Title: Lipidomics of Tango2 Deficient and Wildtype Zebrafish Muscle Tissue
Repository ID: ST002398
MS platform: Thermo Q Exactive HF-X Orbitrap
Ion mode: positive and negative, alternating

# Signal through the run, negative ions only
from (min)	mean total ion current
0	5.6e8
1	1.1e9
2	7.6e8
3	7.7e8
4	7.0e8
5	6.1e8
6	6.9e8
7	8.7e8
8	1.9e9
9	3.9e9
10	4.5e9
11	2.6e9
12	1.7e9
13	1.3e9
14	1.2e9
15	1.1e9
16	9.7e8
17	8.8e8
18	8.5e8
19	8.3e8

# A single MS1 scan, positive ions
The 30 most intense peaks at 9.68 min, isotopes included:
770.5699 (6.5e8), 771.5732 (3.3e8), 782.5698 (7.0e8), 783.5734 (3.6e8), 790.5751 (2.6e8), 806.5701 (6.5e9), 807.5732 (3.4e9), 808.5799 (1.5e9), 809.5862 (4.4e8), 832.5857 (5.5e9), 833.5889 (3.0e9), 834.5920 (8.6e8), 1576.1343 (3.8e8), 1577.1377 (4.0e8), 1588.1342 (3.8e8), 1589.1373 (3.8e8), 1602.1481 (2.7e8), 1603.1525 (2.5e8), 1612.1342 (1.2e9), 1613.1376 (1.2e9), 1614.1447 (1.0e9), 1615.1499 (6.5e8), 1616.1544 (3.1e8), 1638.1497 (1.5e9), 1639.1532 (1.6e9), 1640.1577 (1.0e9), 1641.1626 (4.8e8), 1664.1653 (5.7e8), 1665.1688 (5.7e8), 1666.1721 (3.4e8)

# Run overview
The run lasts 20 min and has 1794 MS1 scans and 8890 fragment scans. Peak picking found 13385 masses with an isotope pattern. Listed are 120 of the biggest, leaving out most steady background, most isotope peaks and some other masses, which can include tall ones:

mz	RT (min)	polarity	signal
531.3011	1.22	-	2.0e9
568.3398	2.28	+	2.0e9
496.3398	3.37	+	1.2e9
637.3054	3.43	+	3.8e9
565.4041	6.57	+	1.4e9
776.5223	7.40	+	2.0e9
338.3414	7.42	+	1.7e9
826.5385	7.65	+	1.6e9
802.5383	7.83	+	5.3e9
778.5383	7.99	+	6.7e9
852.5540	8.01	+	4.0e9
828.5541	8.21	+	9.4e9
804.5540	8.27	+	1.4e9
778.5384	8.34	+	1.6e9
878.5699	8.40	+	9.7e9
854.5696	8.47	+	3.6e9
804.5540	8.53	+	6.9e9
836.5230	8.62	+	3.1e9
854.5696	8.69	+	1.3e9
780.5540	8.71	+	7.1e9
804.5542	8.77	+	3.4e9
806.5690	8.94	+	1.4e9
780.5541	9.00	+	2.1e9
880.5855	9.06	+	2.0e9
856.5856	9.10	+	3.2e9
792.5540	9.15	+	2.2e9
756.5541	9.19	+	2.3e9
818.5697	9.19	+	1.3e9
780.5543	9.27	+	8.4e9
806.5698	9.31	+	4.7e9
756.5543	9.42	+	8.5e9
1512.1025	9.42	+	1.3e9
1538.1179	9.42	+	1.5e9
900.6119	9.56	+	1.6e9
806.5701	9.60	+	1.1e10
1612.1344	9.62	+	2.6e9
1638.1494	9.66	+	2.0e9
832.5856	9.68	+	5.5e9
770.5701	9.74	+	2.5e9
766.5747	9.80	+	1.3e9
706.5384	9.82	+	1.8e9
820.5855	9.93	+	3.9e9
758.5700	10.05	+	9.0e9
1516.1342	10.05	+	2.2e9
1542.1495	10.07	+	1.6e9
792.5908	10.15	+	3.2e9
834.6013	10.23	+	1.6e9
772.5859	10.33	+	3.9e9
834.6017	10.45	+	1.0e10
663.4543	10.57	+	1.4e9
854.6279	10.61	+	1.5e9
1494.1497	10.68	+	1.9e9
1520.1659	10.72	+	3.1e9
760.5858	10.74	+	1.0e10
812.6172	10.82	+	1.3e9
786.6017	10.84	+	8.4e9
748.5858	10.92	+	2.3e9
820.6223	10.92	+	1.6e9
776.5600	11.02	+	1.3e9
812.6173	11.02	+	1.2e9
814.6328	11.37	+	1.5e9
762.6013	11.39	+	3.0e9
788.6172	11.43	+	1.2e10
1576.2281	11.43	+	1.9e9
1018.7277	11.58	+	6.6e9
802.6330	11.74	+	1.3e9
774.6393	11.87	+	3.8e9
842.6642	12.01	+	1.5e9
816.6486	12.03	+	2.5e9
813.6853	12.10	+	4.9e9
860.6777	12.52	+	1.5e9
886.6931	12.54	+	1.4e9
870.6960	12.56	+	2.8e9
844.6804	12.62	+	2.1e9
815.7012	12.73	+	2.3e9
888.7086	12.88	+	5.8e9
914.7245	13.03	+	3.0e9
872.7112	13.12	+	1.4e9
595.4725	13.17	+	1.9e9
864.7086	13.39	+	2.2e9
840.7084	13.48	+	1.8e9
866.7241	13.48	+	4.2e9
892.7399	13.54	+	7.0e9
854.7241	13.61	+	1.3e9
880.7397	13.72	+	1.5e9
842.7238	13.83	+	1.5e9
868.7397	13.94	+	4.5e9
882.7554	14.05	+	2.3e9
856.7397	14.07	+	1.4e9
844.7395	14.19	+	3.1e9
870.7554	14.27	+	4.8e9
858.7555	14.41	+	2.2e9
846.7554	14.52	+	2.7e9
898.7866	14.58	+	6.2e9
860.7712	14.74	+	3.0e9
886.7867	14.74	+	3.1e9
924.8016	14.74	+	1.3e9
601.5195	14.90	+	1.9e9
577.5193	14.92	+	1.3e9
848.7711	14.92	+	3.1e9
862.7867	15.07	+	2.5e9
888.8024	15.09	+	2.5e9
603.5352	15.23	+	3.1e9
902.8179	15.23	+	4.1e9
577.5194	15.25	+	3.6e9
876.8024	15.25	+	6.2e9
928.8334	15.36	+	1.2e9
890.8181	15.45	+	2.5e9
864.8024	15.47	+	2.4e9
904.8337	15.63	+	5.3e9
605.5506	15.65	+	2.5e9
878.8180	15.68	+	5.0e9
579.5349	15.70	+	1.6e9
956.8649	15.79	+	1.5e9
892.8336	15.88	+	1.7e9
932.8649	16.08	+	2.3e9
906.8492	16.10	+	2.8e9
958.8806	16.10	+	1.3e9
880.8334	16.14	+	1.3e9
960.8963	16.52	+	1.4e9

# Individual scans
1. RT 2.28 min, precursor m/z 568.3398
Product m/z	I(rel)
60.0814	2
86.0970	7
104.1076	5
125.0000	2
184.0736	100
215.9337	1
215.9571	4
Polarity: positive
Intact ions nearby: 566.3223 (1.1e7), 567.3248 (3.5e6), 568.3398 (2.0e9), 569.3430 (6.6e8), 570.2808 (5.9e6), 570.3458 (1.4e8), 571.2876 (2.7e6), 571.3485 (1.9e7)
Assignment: Lipid: LPC 22:6 (C30H50NO7P, [M+H]+).
Assigned peaks:
  86.0970 C5H12N+
  104.1076 C5H14NO+
  184.0736 C5H15NO4P+

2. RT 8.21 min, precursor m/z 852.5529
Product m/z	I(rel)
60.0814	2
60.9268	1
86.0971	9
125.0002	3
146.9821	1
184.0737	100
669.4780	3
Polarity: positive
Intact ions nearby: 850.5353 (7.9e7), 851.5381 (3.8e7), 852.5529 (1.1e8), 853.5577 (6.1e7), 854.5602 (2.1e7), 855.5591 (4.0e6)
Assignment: phosphatidylcholine; PC 42:11; C50H78NO8P; [M+H]+.
Assigned peaks:
  86.0971 C5H12N+
  184.0737 C5H15NO4P+

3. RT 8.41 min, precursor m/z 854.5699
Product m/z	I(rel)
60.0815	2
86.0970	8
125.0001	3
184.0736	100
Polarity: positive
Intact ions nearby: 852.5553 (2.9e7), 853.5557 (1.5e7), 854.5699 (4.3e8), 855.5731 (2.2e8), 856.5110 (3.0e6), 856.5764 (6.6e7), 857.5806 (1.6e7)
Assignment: [M+H]+ of PC 42:10, C50H80NO8P. Confidence 0.99.
Assigned peaks:
  86.0970 C5H12N+
  184.0736 C5H15NO4P+

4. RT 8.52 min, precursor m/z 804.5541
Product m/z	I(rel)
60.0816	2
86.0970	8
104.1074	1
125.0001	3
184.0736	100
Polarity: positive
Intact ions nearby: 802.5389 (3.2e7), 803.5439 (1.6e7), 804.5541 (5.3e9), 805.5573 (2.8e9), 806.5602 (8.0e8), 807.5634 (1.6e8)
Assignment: Fragments are those of a phosphatidylcholine. Mass fits PC 38:7, C46H78NO8P, as [M+H]+.
Assigned peaks:
  86.0970 C5H12N+
  184.0736 C5H15NO4P+

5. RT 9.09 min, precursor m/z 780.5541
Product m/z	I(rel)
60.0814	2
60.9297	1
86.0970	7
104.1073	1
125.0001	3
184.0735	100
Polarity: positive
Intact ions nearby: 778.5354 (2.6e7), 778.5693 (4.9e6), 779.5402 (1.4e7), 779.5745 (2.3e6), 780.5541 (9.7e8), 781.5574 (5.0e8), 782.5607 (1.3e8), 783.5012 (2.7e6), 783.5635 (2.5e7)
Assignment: [M+H]+ of PC 36:5, C44H78NO8P (rule-based lipid annotation).
Assigned peaks:
  86.0970 C5H12N+
  184.0735 C5H15NO4P+

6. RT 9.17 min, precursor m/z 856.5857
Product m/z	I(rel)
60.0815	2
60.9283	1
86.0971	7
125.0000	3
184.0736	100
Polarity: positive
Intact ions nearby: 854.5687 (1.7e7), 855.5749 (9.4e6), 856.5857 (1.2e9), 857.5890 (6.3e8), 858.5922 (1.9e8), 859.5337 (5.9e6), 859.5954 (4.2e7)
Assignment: Level 3: PC 42:9 | C50H82NO8P | [M+H]+.
Assigned peaks:
  86.0971 C5H12N+
  184.0736 C5H15NO4P+

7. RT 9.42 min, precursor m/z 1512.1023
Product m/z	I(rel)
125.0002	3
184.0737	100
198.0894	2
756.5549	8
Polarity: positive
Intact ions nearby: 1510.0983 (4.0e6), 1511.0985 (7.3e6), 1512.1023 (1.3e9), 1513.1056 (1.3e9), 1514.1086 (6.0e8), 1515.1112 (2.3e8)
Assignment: [2M+H]+ of C42H78NO8P; a weak lead is PE-NMe(16:0/20:3(8Z,11Z,14Z)), CCCCCC=CCC=CCC=CCCCCCCC(=O)OC(COC(=O)CCCCCCCCCCCCCCC)COP(=O)(O)OCCNC or something close to it. This ion alone may not settle the call. Confidence 0.52.
Assigned peaks:
  184.0737 C5H15NO4P+

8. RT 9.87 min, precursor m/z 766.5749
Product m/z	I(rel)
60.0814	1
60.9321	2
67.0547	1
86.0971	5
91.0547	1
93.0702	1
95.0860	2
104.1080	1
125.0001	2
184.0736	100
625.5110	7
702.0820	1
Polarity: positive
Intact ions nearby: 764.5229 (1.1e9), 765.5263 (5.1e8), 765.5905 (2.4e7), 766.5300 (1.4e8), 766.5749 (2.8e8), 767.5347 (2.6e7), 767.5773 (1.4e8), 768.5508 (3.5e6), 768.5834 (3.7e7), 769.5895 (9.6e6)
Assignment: ether phosphatidylcholine; PC O-36:5; C44H80NO7P; [M+H]+.
Assigned peaks:
  86.0971 C5H12N+
  184.0736 C5H15NO4P+

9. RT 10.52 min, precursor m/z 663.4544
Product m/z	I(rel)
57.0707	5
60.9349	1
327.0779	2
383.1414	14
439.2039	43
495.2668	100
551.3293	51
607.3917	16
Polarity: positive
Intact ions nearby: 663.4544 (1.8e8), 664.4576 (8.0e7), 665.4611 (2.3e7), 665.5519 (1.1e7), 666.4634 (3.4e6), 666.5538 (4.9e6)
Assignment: [M+H]+, C42H63O4P, CC(C)(C)c1cc(C(C)(C)C)ccc1OP(=O)(Oc1ccc(C(C)(C)C)cc1C(C)(C)C)Oc1ccc(C(C)(C)C)cc1C(C)(C)C, Tris(2,4-di-tert-butylphenyl)phosphate [level 2].
Assigned peaks:
  383.1414 C22H24O4P+
  439.2039 C26H32O4P+
  495.2668 C30H40O4P+
  551.3293 C34H48O4P+
  607.3917 C38H56O4P+

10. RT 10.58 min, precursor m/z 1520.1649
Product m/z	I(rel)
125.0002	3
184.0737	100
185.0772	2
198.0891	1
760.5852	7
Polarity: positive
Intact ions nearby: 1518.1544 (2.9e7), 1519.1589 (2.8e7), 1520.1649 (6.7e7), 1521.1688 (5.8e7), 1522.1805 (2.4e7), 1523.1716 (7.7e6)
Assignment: Likely the lipid PC 34:1 (C42H82NO8P, [2M+H]+). This ion alone may not settle the call. Confidence 0.87.
Assigned peaks:
  184.0737 C5H15NO4P+

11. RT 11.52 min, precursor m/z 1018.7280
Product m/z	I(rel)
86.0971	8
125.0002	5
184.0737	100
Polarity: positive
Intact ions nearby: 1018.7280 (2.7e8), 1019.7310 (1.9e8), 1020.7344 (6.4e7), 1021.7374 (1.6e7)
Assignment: Tentatively the lipid PC 54:12 (C62H100NO8P, [M+H]+). Confidence 0.56.
Assigned peaks:
  86.0971 C5H12N+
  125.0002 C2H6O4P+
  184.0737 C5H15NO4P+

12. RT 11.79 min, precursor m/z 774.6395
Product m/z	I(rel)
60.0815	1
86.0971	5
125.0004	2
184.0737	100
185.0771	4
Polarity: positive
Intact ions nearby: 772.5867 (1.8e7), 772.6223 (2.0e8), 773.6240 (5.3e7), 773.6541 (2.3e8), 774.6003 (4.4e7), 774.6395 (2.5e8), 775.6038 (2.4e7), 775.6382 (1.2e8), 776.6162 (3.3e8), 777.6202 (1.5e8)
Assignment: Level 3: PC O-36:1 | C44H88NO7P | [M+H]+.
Assigned peaks:
  86.0971 C5H12N+
  184.0737 C5H15NO4P+

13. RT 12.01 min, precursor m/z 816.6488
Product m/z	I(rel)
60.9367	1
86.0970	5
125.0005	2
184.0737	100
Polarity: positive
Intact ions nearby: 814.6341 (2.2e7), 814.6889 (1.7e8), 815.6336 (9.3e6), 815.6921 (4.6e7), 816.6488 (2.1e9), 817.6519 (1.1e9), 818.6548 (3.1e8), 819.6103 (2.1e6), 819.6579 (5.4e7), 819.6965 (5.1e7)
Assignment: [M+H]+ of PC 38:1, C46H90NO8P. Confidence 0.97.
Assigned peaks:
  86.0970 C5H12N+
  184.0737 C5H15NO4P+

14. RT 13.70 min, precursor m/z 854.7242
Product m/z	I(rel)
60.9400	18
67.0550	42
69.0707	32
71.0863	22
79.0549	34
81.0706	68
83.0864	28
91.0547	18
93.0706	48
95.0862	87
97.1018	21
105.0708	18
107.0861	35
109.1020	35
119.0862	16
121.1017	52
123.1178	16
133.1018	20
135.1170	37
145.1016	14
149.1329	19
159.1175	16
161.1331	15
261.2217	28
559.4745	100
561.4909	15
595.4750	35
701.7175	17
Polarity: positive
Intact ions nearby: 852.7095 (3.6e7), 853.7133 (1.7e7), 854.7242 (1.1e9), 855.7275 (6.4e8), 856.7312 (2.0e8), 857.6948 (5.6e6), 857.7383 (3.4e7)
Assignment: Level 3: TG 51:6 | C54H92O6 | [M+NH4]+.
Assigned peaks:
  67.0550 C5H7+
  69.0707 C5H9+
  71.0863 C5H11+
  79.0549 C6H7+
  81.0706 C6H9+
  83.0864 C6H11+
  91.0547 C7H7+
  93.0706 C7H9+
  95.0862 C7H11+
  97.1018 C7H13+
  105.0708 C8H9+
  107.0861 C8H11+
  109.1020 C8H13+
  119.0862 C9H11+
  121.1017 C9H13+
  123.1178 C9H15+
  133.1018 C10H13+
  135.1170 C10H15+
  145.1016 C11H13+
  149.1329 C11H17+
  159.1175 C12H15+
  161.1331 C12H17+
  261.2217 C18H29O+
  559.4745 C36H63O4+
  561.4909 C36H65O4+
  595.4750 C39H63O4+
  701.7175 C48H93O2+

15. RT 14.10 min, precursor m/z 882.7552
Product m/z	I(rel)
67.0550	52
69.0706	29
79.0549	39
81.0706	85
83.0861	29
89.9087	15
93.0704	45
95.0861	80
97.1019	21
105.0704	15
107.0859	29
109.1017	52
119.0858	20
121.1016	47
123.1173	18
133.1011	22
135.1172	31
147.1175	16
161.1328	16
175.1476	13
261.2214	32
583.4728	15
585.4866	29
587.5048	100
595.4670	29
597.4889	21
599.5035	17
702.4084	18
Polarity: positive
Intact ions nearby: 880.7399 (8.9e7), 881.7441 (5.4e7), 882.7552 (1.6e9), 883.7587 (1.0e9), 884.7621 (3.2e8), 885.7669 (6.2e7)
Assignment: Lipid: TG 53:6 (C56H96O6, [M+NH4]+).
Assigned peaks:
  67.0550 C5H7+
  69.0706 C5H9+
  79.0549 C6H7+
  81.0706 C6H9+
  83.0861 C6H11+
  93.0704 C7H9+
  95.0861 C7H11+
  97.1019 C7H13+
  105.0704 C8H9+
  107.0859 C8H11+
  109.1017 C8H13+
  119.0858 C9H11+
  121.1016 C9H13+
  123.1173 C9H15+
  133.1011 C10H13+
  135.1172 C10H15+
  147.1175 C11H15+
  161.1328 C12H17+
  261.2214 C18H29O+
  583.4728 C38H63O4+
  587.5048 C38H67O4+
  597.4889 C39H65O4+

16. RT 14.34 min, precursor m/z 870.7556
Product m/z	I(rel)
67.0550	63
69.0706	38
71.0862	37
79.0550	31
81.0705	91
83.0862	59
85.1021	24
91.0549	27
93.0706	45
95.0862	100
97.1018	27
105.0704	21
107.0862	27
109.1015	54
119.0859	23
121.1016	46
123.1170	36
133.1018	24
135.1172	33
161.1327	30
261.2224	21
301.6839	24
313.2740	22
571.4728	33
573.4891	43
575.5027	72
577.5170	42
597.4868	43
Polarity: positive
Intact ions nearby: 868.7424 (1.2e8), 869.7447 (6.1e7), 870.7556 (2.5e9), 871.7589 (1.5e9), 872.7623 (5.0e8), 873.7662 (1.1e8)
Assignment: Lipid: TG 52:5 (C55H96O6, [M+NH4]+).
Assigned peaks:
  67.0550 C5H7+
  69.0706 C5H9+
  71.0862 C5H11+
  79.0550 C6H7+
  81.0705 C6H9+
  83.0862 C6H11+
  85.1021 C6H13+
  91.0549 C7H7+
  93.0706 C7H9+
  95.0862 C7H11+
  97.1018 C7H13+
  105.0704 C8H9+
  107.0862 C8H11+
  109.1015 C8H13+
  119.0859 C9H11+
  121.1016 C9H13+
  123.1170 C9H15+
  133.1018 C10H13+
  135.1172 C10H15+
  161.1327 C12H17+
  261.2224 C18H29O+
  313.2740 C19H37O3+
  571.4728 C37H63O4+
  573.4891 C37H65O4+

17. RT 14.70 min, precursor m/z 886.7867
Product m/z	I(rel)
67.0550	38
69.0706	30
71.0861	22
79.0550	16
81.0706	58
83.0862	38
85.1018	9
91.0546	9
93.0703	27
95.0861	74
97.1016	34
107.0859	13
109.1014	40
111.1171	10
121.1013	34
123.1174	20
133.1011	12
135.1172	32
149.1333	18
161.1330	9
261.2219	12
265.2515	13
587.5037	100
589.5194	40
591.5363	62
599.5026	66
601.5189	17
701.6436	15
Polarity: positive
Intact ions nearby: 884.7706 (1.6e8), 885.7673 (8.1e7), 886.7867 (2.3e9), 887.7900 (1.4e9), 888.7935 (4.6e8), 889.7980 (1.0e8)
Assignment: Lipid: TG 53:4 (C56H100O6, [M+NH4]+).
Assigned peaks:
  67.0550 C5H7+
  69.0706 C5H9+
  71.0861 C5H11+
  79.0550 C6H7+
  81.0706 C6H9+
  83.0862 C6H11+
  85.1018 C6H13+
  91.0546 C7H7+
  93.0703 C7H9+
  95.0861 C7H11+
  97.1016 C7H13+
  107.0859 C8H11+
  109.1014 C8H13+
  111.1171 C8H15+
  121.1013 C9H13+
  123.1174 C9H15+
  133.1011 C10H13+
  135.1172 C10H15+
  149.1333 C11H17+
  161.1330 C12H17+
  261.2219 C18H29O+
  587.5037 C38H67O4+
  589.5194 C38H69O4+
  591.5363 C38H71O4+

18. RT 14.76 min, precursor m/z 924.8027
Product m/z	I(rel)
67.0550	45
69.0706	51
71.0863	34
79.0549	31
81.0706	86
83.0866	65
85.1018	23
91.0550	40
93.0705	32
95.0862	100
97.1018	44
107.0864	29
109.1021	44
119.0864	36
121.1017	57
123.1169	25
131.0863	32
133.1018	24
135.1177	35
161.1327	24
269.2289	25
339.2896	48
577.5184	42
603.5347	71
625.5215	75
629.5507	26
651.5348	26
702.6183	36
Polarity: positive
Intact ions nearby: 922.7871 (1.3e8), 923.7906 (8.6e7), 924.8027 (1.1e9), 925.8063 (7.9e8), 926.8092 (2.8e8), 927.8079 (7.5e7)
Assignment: Level 3: TG 56:6 | C59H102O6 | [M+NH4]+.
Assigned peaks:
  67.0550 C5H7+
  69.0706 C5H9+
  71.0863 C5H11+
  79.0549 C6H7+
  81.0706 C6H9+
  83.0866 C6H11+
  85.1018 C6H13+
  91.0550 C7H7+
  93.0705 C7H9+
  95.0862 C7H11+
  97.1018 C7H13+
  107.0864 C8H11+
  109.1021 C8H13+
  119.0864 C9H11+
  121.1017 C9H13+
  123.1169 C9H15+
  131.0863 C10H11+
  133.1018 C10H13+
  135.1177 C10H15+
  161.1327 C12H17+
  339.2896 C21H39O3+
  625.5215 C41H69O4+
  629.5507 C41H73O4+
  702.6183 C45H82O5+•

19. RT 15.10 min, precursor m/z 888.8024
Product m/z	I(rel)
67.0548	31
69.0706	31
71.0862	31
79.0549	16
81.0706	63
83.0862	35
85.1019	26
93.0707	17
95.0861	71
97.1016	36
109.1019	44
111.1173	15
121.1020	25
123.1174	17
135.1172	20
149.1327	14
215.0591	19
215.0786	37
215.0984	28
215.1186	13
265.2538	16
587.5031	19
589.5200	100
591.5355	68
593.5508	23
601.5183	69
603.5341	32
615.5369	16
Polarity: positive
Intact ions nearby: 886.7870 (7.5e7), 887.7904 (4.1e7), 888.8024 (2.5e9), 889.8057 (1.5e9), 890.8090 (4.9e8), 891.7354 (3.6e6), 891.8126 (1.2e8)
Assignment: [M+NH4]+ of TG 53:3, C56H102O6 (rule-based lipid annotation).
Assigned peaks:
  67.0548 C5H7+
  69.0706 C5H9+
  71.0862 C5H11+
  79.0549 C6H7+
  81.0706 C6H9+
  83.0862 C6H11+
  85.1019 C6H13+
  93.0707 C7H9+
  95.0861 C7H11+
  97.1016 C7H13+
  109.1019 C8H13+
  111.1173 C8H15+
  121.1020 C9H13+
  123.1174 C9H15+
  135.1172 C10H15+
  149.1327 C11H17+
  265.2538 C18H33O+
  589.5200 C38H69O4+
  591.5355 C38H71O4+
  593.5508 C38H73O4+
  615.5369 C40H71O4+

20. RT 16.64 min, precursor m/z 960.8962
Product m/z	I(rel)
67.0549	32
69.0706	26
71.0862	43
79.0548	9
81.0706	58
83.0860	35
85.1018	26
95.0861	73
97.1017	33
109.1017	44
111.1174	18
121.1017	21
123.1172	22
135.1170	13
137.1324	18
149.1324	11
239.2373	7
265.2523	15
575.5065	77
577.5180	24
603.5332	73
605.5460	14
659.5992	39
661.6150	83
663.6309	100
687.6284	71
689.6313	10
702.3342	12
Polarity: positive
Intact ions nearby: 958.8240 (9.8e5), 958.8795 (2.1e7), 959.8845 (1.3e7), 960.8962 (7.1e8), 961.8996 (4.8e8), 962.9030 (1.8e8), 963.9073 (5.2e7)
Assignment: [M+NH4]+ of TG 58:2, C61H114O6 (rule-based lipid annotation).
Assigned peaks:
  67.0549 C5H7+
  69.0706 C5H9+
  71.0862 C5H11+
  79.0548 C6H7+
  81.0706 C6H9+
  83.0860 C6H11+
  85.1018 C6H13+
  95.0861 C7H11+
  97.1017 C7H13+
  109.1017 C8H13+
  111.1174 C8H15+
  121.1017 C9H13+
  123.1172 C9H15+
  135.1170 C10H15+
  137.1324 C10H17+
  149.1324 C11H17+
  239.2373 C16H31O+
  575.5065 C37H67O4+
  659.5992 C43H79O4+
  661.6150 C43H81O4+
  663.6309 C43H83O4+

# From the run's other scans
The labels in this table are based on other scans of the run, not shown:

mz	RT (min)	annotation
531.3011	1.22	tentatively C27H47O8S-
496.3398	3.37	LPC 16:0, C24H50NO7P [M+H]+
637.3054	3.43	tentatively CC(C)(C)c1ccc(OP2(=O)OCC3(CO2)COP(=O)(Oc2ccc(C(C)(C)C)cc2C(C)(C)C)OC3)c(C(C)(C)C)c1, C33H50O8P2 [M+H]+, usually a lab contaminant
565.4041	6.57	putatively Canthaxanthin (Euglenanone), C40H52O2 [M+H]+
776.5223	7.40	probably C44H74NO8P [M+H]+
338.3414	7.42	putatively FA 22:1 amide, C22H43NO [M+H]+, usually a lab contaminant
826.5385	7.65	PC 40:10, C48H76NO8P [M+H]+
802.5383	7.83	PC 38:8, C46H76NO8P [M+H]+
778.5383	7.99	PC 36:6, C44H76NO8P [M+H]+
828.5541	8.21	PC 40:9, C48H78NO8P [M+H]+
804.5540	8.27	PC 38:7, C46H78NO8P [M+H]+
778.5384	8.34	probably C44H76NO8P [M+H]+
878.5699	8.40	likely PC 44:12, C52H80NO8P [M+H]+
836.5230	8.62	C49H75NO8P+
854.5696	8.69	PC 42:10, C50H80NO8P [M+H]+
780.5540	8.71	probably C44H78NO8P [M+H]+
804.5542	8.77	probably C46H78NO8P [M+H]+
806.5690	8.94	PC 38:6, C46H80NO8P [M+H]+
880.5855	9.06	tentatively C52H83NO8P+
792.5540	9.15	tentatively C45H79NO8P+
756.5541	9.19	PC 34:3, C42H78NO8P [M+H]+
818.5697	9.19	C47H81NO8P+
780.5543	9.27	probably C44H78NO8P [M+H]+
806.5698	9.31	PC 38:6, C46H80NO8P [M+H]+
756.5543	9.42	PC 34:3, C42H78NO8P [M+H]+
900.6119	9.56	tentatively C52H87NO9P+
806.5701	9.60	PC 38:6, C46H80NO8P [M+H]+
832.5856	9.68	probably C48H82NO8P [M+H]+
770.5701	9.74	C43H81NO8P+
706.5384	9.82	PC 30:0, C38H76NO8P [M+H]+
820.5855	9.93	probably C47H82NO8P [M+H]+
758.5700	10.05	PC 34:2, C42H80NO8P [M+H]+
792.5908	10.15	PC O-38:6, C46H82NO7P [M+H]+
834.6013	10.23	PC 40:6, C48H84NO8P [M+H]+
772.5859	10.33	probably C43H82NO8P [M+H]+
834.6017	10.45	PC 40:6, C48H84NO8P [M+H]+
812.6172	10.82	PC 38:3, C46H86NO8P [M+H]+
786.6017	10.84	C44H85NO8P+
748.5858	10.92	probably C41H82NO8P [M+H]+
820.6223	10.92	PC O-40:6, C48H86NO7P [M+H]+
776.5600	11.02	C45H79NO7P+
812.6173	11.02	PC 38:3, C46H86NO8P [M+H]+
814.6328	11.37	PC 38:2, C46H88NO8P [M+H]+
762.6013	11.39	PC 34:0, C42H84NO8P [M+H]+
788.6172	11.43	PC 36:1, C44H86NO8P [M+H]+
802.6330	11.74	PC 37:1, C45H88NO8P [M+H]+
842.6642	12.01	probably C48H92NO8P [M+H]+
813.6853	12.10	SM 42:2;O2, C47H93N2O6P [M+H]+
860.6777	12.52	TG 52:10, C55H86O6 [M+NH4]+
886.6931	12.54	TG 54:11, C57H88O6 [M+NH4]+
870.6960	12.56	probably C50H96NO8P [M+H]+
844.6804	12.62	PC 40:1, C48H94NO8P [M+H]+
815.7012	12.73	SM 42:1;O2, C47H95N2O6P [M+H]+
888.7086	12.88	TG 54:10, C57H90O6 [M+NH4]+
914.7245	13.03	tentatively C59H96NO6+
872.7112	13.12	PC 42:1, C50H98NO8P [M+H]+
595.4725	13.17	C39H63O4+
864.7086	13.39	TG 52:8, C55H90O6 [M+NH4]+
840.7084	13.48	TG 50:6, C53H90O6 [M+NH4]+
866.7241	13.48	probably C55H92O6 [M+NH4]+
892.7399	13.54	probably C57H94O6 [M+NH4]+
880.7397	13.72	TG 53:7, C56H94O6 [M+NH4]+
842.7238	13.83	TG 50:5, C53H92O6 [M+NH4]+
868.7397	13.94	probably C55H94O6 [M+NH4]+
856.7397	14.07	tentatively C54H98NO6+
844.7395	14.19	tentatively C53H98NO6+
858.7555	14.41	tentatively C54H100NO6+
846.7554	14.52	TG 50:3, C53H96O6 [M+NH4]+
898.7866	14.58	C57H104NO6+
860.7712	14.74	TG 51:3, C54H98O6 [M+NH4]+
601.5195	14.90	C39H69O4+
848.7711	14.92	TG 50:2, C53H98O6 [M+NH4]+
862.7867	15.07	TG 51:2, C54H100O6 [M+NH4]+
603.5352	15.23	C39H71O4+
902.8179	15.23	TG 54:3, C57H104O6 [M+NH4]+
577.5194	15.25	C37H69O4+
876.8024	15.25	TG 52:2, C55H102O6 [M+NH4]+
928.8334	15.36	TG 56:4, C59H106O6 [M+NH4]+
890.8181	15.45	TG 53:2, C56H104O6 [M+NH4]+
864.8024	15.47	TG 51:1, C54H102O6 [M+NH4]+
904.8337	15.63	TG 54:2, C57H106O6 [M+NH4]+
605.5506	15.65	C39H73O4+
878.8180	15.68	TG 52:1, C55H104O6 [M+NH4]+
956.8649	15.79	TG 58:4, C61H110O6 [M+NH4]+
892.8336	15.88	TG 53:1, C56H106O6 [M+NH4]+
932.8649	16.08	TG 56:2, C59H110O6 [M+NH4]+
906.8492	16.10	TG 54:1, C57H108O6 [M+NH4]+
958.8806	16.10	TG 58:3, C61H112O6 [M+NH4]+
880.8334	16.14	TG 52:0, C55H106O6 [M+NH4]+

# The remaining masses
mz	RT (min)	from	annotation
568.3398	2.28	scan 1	LPC 22:6, C30H50NO7P [M+H]+
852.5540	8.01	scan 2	PC 42:11, C50H78NO8P [M+H]+
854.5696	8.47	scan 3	PC 42:10, C50H80NO8P [M+H]+
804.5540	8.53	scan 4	PC 38:7, C46H78NO8P [M+H]+
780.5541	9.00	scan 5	PC 36:5, C44H78NO8P [M+H]+
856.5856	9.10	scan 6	PC 42:9, C50H82NO8P [M+H]+
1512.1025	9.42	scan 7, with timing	probably [2M+H]+ of the molecule that gives 756.5543 (PC 34:3)
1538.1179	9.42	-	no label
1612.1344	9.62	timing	probably [2M+H]+ of the molecule that gives 806.5701 (PC 38:6)
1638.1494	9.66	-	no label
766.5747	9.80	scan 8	PC O-36:5, C44H80NO7P [M+H]+
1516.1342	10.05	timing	probably [2M+H]+ of the molecule that gives 758.5700 (PC 34:2)
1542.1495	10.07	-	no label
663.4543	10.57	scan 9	putatively Tris(2,4-di-tert-butylphenyl)phosphate, C42H63O4P [M+H]+, usually a lab contaminant
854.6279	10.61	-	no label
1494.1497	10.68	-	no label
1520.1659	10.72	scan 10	likely PC 34:1, C42H82NO8P [2M+H]+
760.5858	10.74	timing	probably [M+H]+ of the molecule that gives 1520.1659 (likely PC 34:1)
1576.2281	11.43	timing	probably [2M+H]+ of the molecule that gives 788.6172 (PC 36:1)
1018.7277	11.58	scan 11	tentatively PC 54:12, C62H100NO8P [M+H]+
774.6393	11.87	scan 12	PC O-36:1, C44H88NO7P [M+H]+
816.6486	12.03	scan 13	PC 38:1, C46H90NO8P [M+H]+
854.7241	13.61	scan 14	TG 51:6, C54H92O6 [M+NH4]+
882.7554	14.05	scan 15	TG 53:6, C56H96O6 [M+NH4]+
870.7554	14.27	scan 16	TG 52:5, C55H96O6 [M+NH4]+
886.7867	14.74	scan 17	TG 53:4, C56H100O6 [M+NH4]+
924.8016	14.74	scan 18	TG 56:6, C59H102O6 [M+NH4]+
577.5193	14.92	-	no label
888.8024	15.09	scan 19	TG 53:3, C56H102O6 [M+NH4]+
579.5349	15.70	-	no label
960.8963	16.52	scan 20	TG 58:2, C61H114O6 [M+NH4]+

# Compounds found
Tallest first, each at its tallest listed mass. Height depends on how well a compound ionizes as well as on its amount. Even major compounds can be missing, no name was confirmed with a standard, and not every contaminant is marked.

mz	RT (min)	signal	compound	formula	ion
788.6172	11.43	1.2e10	PC 36:1	C44H86NO8P	[M+H]+
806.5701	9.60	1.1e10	PC 38:6	C46H80NO8P	[M+H]+
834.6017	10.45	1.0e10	PC 40:6	C48H84NO8P	[M+H]+
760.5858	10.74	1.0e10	likely PC 34:1	C42H82NO8P	probably [M+H]+
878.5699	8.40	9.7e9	likely PC 44:12	C52H80NO8P	[M+H]+
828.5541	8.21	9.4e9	PC 40:9	C48H78NO8P	[M+H]+
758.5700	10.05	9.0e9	PC 34:2	C42H80NO8P	[M+H]+
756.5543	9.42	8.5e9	PC 34:3	C42H78NO8P	[M+H]+
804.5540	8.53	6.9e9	PC 38:7	C46H78NO8P	[M+H]+
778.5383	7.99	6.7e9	PC 36:6	C44H76NO8P	[M+H]+
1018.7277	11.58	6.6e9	tentatively PC 54:12	C62H100NO8P	[M+H]+
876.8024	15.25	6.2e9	TG 52:2	C55H102O6	[M+NH4]+
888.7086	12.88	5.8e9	TG 54:10	C57H90O6	[M+NH4]+
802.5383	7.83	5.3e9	PC 38:8	C46H76NO8P	[M+H]+
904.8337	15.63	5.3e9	TG 54:2	C57H106O6	[M+NH4]+
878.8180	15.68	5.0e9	TG 52:1	C55H104O6	[M+NH4]+
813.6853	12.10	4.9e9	SM 42:2;O2	C47H93N2O6P	[M+H]+
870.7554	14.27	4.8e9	TG 52:5	C55H96O6	[M+NH4]+
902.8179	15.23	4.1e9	TG 54:3	C57H104O6	[M+NH4]+
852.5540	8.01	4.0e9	PC 42:11	C50H78NO8P	[M+H]+
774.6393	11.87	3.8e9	PC O-36:1	C44H88NO7P	[M+H]+
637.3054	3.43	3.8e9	tentatively CC(C)(C)c1ccc(OP2(=O)OCC3(CO2)COP(=O)(Oc2ccc(C(C)(C)C)cc2C(C)(C)C)OC3)c(C(C)(C)C)c1, usually a lab contaminant	C33H50O8P2	[M+H]+
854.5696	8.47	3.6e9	PC 42:10	C50H80NO8P	[M+H]+
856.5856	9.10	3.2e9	PC 42:9	C50H82NO8P	[M+H]+
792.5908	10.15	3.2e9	PC O-38:6	C46H82NO7P	[M+H]+
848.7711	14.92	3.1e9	TG 50:2	C53H98O6	[M+NH4]+
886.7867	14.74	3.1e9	TG 53:4	C56H100O6	[M+NH4]+
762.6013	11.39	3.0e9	PC 34:0	C42H84NO8P	[M+H]+
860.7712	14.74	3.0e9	TG 51:3	C54H98O6	[M+NH4]+
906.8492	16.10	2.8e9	TG 54:1	C57H108O6	[M+NH4]+
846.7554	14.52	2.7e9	TG 50:3	C53H96O6	[M+NH4]+
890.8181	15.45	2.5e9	TG 53:2	C56H104O6	[M+NH4]+
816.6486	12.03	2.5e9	PC 38:1	C46H90NO8P	[M+H]+
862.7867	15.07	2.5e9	TG 51:2	C54H100O6	[M+NH4]+
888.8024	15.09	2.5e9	TG 53:3	C56H102O6	[M+NH4]+
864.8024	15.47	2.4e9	TG 51:1	C54H102O6	[M+NH4]+
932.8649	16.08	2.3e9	TG 56:2	C59H110O6	[M+NH4]+
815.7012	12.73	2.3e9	SM 42:1;O2	C47H95N2O6P	[M+H]+
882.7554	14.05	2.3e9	TG 53:6	C56H96O6	[M+NH4]+
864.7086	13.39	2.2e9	TG 52:8	C55H90O6	[M+NH4]+
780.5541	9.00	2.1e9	PC 36:5	C44H78NO8P	[M+H]+
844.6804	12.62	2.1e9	PC 40:1	C48H94NO8P	[M+H]+
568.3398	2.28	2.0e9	LPC 22:6	C30H50NO7P	[M+H]+
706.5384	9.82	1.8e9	PC 30:0	C38H76NO8P	[M+H]+
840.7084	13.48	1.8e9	TG 50:6	C53H90O6	[M+NH4]+
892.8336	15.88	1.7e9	TG 53:1	C56H106O6	[M+NH4]+
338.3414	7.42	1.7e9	putatively FA 22:1 amide, usually a lab contaminant	C22H43NO	[M+H]+
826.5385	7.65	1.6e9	PC 40:10	C48H76NO8P	[M+H]+
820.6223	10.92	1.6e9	PC O-40:6	C48H86NO7P	[M+H]+
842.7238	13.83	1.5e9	TG 50:5	C53H92O6	[M+NH4]+
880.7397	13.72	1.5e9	TG 53:7	C56H94O6	[M+NH4]+
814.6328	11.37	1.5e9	PC 38:2	C46H88NO8P	[M+H]+
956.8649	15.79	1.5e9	TG 58:4	C61H110O6	[M+NH4]+
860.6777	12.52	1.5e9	TG 52:10	C55H86O6	[M+NH4]+
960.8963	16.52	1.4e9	TG 58:2	C61H114O6	[M+NH4]+
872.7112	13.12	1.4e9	PC 42:1	C50H98NO8P	[M+H]+
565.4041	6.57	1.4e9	putatively Canthaxanthin (Euglenanone)	C40H52O2	[M+H]+
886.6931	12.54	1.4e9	TG 54:11	C57H88O6	[M+NH4]+
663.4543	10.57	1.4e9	putatively Tris(2,4-di-tert-butylphenyl)phosphate, usually a lab contaminant	C42H63O4P	[M+H]+
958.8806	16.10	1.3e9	TG 58:3	C61H112O6	[M+NH4]+
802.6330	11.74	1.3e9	PC 37:1	C45H88NO8P	[M+H]+
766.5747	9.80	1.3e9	PC O-36:5	C44H80NO7P	[M+H]+
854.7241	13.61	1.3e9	TG 51:6	C54H92O6	[M+NH4]+
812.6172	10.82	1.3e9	PC 38:3	C46H86NO8P	[M+H]+
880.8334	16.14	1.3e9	TG 52:0	C55H106O6	[M+NH4]+
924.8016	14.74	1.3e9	TG 56:6	C59H102O6	[M+NH4]+
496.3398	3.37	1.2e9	LPC 16:0	C24H50NO7P	[M+H]+